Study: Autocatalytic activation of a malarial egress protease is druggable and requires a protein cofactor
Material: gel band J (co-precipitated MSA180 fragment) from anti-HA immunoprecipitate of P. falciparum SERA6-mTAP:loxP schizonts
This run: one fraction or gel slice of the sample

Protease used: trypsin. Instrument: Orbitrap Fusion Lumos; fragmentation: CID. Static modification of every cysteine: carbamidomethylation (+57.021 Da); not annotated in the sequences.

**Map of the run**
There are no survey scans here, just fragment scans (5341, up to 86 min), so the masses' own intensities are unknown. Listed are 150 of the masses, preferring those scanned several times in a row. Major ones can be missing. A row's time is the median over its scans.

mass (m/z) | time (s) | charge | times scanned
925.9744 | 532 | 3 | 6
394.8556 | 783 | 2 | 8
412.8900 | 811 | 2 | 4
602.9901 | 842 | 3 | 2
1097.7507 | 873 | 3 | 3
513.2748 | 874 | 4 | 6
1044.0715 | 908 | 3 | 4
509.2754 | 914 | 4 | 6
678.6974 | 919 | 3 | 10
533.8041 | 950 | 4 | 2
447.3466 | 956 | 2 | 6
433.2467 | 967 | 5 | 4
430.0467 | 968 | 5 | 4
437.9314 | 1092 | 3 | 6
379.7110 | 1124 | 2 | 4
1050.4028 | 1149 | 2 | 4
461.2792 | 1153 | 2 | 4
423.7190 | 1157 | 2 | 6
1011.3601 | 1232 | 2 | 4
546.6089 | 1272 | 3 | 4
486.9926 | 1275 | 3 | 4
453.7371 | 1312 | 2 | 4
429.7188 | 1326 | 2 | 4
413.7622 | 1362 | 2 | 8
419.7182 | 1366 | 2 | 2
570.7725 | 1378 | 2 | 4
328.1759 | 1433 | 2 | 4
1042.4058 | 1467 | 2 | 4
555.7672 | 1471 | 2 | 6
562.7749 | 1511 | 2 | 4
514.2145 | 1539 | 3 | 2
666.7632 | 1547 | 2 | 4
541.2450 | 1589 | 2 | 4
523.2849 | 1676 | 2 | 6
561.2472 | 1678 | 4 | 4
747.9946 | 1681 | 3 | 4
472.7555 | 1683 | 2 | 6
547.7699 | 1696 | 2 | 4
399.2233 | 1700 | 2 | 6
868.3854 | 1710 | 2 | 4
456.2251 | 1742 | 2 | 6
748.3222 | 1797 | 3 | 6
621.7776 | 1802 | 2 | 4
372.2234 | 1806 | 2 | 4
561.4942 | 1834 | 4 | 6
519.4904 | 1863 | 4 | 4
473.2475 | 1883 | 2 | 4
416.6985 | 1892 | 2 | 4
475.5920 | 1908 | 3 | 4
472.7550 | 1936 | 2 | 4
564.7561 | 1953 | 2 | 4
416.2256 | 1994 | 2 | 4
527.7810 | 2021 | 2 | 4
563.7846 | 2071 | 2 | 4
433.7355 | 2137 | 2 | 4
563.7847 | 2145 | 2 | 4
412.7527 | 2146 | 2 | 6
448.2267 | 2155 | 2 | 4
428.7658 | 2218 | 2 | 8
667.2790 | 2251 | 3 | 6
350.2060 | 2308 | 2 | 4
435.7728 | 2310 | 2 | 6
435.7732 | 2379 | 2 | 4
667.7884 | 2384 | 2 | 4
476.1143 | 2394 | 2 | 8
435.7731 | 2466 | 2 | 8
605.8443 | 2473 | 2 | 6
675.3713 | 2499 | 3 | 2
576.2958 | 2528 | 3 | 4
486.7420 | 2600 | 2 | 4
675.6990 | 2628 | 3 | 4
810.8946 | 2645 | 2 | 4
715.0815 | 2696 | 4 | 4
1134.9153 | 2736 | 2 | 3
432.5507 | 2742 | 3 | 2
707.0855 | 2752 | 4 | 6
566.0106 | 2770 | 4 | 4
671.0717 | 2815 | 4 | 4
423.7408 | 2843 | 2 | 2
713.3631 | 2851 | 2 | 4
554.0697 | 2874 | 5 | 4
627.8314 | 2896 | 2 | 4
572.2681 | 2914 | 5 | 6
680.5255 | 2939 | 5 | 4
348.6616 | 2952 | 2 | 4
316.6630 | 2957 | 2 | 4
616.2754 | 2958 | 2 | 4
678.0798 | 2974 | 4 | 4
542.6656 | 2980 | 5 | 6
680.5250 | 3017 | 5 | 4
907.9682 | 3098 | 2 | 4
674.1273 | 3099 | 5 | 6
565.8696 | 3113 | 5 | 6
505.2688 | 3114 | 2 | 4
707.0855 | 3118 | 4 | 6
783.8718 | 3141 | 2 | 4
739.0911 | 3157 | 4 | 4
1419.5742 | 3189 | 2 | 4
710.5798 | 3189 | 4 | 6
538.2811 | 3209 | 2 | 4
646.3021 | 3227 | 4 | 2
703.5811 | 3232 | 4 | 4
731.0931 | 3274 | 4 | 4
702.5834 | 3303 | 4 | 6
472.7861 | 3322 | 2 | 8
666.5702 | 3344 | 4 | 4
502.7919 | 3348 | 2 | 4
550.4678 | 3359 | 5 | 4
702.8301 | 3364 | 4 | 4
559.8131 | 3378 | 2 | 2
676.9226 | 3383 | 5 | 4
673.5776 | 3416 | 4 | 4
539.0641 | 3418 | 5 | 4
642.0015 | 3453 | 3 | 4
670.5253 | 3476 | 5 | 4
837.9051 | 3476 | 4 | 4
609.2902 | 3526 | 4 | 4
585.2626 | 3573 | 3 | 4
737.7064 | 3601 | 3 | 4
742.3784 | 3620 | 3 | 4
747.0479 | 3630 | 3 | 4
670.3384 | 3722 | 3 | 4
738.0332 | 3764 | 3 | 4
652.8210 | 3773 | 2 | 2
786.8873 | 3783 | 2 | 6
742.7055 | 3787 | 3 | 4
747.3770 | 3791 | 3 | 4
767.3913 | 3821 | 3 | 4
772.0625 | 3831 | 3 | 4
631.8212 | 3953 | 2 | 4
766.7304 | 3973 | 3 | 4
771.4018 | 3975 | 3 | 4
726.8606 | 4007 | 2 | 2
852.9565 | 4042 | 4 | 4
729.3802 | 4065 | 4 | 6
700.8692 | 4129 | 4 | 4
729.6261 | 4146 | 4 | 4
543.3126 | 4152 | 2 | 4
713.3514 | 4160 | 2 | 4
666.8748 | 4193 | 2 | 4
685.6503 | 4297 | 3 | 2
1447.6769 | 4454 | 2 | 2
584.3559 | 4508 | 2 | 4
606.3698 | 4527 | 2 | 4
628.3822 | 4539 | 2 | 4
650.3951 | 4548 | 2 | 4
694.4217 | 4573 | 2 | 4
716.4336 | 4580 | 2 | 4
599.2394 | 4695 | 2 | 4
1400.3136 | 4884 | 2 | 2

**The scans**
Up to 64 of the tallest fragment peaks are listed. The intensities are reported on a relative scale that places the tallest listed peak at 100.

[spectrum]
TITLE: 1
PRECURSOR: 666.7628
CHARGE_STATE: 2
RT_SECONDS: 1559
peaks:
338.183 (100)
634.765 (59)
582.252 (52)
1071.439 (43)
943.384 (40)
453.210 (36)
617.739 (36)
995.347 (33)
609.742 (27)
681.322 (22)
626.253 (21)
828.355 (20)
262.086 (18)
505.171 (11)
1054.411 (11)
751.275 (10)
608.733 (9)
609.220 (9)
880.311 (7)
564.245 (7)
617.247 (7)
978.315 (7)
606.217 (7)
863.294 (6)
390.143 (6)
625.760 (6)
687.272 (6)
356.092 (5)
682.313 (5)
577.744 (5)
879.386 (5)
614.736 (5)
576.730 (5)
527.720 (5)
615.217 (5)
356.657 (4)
Labelled peaks:
262.086: b2
338.183: y2
390.143: b3
453.210: y3
505.171: b4
564.245: y4-H2O
577.744: y9-CH4SO++
582.252: y4
609.742: y9++
634.765: precursor-CH4SO++
681.322: y5
687.272: b6-CH4SO
751.275: b6
828.355: y6
863.294: b7-NH3
879.386: y7-CH4SO
880.311: b7
943.384: y7
978.315: b8-NH3
995.347: b8
1054.411: y8-NH3
1071.439: y8
Proposed sequence: NM[+15.9949]QDM[+15.9949]VEDYR - 0.99

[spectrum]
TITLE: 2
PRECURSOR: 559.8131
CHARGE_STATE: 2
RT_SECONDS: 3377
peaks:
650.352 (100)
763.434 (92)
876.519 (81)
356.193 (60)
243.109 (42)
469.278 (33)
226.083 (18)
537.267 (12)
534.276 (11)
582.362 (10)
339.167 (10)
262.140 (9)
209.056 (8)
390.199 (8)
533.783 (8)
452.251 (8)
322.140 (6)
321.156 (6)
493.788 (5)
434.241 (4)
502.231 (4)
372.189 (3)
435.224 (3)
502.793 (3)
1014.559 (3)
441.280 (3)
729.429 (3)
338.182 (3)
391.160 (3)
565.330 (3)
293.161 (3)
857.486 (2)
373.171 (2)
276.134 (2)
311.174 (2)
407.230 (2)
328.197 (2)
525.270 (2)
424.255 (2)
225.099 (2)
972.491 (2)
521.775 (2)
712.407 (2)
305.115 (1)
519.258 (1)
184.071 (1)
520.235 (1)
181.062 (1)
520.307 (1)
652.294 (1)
Labelled peaks:
225.099: b2-H2O
226.083: b2-NH3
243.109: b2
262.140: y2
276.134: int. FQ
328.197: a3
338.182: b3-H2O
339.167: b3-NH3
356.193: b3
372.189: y3-H2O
373.171: y3-NH3
390.199: y3
391.160: int. FQD
441.280: a4
452.251: b4-NH3
469.278: b4
493.788: y8-H2O++
502.793: y8++
519.258: y4-H2O
520.235: y4-NH3
537.267: y4
565.330: b5-NH3
582.362: b5
650.352: y5
712.407: b6-NH3
729.429: b6
763.434: y6
857.486: b7
876.519: y7
Proposed sequence: NQLIIFQDK - 0.99

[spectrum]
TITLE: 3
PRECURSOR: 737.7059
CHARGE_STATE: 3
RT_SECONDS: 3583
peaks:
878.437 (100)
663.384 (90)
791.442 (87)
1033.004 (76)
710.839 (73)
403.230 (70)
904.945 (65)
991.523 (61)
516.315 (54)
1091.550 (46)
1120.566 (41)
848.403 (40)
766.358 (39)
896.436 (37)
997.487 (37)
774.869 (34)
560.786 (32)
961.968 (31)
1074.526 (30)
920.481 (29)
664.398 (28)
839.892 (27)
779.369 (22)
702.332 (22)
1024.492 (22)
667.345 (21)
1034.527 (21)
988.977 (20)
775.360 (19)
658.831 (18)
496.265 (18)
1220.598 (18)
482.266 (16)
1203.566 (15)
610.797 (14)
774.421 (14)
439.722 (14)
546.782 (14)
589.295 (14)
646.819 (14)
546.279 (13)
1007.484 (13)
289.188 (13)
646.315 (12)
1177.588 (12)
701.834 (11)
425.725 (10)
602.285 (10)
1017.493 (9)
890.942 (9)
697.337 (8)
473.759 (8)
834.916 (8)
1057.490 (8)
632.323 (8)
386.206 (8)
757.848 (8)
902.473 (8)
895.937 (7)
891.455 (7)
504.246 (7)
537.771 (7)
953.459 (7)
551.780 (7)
Labelled peaks:
289.188: y3
386.206: y4-NH3
403.230: y4
439.722: b8++
496.265: b9++
516.315: y5
546.279: y10++
546.782: y10++ iso1
551.780: b10-H2O++
560.786: b10++
589.295: b11++
602.285: y11-NH3++
610.797: y11++
646.315: b12++
646.819: b12++ iso1
658.831: y12-NH3++
663.384: y6
667.345: y12++
701.834: b13-H2O++
702.332: b13-NH3++
710.839: b13++
766.358: b14-NH3++
774.421: y7-NH3
774.869: b14++
779.369: b7
791.442: y7
839.892: b15-NH3++
848.403: b15++
878.437: b8
895.937: b16-H2O++
896.436: b16-NH3++
902.473: y8-H2O
904.945: b16++
920.481: y8
953.459: b17-NH3++
961.968: b17++
988.977: b18-NH3++
991.523: b9
997.487: b18++
1017.493: y9-NH3
1024.492: b19-NH3++
1033.004: b19++
1034.527: y9
1074.526: y10-NH3
1091.550: y10
1120.566: b10
1177.588: b11
1203.566: y11-NH3
1220.598: y11
Proposed sequence: LGEHNIDVLEGNEQFINAAK - 0.99

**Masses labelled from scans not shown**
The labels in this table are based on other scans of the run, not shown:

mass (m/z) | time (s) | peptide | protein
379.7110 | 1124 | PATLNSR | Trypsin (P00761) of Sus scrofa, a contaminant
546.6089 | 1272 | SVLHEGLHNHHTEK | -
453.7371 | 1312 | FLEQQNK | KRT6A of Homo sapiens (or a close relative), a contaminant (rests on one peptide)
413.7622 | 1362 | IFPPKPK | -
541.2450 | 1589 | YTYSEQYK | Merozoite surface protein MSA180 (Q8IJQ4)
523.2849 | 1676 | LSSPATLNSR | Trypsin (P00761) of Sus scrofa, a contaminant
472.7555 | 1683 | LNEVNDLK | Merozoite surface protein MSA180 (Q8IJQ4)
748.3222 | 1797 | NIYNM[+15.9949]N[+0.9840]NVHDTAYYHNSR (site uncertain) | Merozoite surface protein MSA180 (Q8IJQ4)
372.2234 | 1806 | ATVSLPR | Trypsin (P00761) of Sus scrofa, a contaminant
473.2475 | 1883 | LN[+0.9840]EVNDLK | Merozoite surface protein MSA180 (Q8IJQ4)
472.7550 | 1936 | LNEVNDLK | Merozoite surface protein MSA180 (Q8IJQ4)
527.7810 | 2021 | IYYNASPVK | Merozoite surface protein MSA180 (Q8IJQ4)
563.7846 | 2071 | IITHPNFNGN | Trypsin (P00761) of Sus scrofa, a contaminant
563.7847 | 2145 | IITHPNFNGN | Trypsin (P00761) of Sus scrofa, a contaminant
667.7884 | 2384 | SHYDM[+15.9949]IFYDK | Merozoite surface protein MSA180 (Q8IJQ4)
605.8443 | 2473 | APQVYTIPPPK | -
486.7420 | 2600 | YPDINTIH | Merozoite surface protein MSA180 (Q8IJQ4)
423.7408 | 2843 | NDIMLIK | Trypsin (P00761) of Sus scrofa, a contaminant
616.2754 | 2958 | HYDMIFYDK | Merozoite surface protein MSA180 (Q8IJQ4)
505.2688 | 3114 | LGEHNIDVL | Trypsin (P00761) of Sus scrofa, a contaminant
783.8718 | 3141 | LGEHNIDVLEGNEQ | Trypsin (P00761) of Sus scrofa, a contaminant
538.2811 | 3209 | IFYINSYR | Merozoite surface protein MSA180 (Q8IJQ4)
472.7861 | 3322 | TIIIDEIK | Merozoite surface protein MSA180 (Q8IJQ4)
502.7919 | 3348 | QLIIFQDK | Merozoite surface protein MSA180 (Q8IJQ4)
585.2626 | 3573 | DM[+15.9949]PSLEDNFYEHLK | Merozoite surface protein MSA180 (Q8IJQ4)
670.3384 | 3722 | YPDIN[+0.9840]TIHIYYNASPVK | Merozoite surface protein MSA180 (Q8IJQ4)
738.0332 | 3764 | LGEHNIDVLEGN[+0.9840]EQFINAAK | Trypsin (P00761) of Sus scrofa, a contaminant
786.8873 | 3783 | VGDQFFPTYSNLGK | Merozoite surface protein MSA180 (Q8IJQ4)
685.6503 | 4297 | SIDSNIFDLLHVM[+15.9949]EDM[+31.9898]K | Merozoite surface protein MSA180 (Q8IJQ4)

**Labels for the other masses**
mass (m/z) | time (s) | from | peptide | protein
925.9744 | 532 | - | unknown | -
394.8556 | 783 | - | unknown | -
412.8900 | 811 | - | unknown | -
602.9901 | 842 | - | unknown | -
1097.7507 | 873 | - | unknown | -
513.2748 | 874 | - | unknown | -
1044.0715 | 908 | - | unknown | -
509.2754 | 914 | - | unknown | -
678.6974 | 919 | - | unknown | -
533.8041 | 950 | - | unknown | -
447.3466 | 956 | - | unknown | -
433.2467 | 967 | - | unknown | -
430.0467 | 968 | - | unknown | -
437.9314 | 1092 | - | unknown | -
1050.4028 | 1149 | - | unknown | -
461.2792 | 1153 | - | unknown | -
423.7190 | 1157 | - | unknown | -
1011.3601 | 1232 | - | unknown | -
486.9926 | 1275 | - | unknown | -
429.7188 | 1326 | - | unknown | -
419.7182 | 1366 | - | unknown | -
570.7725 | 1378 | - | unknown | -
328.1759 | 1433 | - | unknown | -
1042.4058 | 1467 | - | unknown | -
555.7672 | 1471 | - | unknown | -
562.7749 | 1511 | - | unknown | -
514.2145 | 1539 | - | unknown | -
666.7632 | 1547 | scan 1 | NM[+15.9949]QDM[+15.9949]VEDYR | KRT1 of Homo sapiens (or a close relative), a contaminant
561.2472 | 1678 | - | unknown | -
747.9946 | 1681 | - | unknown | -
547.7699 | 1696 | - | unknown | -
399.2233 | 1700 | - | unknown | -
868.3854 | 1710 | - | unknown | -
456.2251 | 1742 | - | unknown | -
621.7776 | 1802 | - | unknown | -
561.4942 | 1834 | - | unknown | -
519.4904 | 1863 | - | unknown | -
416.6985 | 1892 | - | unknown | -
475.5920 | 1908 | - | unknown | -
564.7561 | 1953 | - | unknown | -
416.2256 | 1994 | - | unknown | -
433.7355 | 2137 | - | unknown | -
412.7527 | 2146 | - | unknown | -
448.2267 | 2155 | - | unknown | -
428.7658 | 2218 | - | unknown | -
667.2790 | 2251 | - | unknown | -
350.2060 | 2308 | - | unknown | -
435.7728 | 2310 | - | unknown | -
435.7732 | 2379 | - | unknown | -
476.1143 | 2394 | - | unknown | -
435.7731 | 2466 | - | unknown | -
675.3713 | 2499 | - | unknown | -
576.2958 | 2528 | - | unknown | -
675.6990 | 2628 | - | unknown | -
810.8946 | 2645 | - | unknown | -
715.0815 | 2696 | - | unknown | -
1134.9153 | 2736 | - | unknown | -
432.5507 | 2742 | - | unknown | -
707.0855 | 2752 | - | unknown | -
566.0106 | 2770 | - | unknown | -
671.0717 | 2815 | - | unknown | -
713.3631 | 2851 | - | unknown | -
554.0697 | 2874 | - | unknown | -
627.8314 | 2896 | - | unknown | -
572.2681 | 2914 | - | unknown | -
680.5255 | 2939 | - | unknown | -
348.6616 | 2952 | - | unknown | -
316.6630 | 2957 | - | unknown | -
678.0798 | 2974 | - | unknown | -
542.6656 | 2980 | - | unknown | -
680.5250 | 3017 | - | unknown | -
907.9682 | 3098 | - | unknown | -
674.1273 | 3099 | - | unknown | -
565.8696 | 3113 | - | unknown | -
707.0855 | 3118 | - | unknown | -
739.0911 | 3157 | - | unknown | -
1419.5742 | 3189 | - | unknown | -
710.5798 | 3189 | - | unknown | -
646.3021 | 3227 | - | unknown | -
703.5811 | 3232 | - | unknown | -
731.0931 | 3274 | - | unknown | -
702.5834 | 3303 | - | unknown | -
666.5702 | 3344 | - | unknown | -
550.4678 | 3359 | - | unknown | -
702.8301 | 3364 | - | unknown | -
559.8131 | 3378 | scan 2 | NQLIIFQDK | Merozoite surface protein MSA180 (Q8IJQ4)
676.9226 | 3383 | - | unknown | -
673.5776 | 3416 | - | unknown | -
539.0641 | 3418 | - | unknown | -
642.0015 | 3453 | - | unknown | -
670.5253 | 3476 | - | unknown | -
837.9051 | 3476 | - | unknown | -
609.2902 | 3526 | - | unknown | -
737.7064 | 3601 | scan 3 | LGEHNIDVLEGNEQFINAAK | Trypsin (P00761) of Sus scrofa, a contaminant
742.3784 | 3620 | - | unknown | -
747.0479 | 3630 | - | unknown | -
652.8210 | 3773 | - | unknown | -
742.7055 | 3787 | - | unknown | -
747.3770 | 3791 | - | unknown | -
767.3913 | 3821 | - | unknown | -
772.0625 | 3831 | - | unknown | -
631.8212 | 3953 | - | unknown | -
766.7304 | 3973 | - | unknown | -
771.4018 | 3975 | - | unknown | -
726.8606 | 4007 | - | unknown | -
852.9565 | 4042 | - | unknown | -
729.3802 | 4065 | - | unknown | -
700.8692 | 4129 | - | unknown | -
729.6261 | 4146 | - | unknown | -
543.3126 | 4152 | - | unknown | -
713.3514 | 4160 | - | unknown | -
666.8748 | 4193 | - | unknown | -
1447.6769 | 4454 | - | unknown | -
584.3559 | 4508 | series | likely an ethoxylated polymer, in a series 44.026 Da apart in neutral mass | -
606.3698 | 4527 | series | likely an ethoxylated polymer, in a series 44.026 Da apart in neutral mass | -
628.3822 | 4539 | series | likely an ethoxylated polymer, in a series 44.026 Da apart in neutral mass | -
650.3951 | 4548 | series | likely an ethoxylated polymer, in a series 44.026 Da apart in neutral mass | -
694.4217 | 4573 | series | likely an ethoxylated polymer, in a series 44.026 Da apart in neutral mass | -
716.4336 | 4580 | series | likely an ethoxylated polymer, in a series 44.026 Da apart in neutral mass | -
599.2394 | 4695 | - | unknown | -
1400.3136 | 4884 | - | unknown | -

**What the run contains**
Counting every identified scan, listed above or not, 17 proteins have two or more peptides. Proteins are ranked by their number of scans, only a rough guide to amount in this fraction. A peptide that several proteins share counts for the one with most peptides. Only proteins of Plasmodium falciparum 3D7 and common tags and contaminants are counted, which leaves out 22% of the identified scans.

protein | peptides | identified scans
Merozoite surface protein MSA180 (PF3D7_1014100, Q8IJQ4) | 114 | 383
Trypsin (P00761, Sus scrofa), a common contaminant | 45 | 179
Serine-repeat antigen protein 6 (SERA6, Q9TY96) | 37 | 89
Keratin, type II cytoskeletal 1 (KRT1, P04264, Homo sapiens), a common contaminant | 21 | 49
Keratin, type II cytoskeletal 2 epidermal (KRT2, P35908, Homo sapiens), a common contaminant | 12 | 24
Keratin, type I cytoskeletal 10 (KRT10, P13645, Homo sapiens), a common contaminant | 12 | 23
Ribosomal protein L1, putative (PF3D7_1368400, Q8ID26) | 10 | 20
GTPase-activating protein, putative (PF3D7_1114200, Q8IIL9) | 9 | 18
Keratin, type I cytoskeletal 9 (KRT9, P35527, Homo sapiens), a common contaminant | 8 | 16
Rhoptry-associated protein 3 (PF3D7_0501500, Q8I485) | 8 | 16
Membrane associated histidine-rich protein 1 (PF3D7_1370300, C0H5L9) | 6 | 13
Rhoptry-associated protein 2 (PF3D7_0501600, Q8I484) | 6 | 12
Plasmepsin X (PMX, Q8IAS0) | 5 | 9
Skeleton-binding protein 1 (PF3D7_0501300, Q8I487) | 4 | 8
Keratin, type I cytoskeletal 14 (KRT14, P02533, Homo sapiens), a common contaminant | 3 | 6
Albumin (ALB, P02769, Bos taurus), a common contaminant | 2 | 3
Chromodomain-helicase-DNA-binding protein 1 homolog, putative (PF3D7_1023900, Q8IJG6) | 2 | 2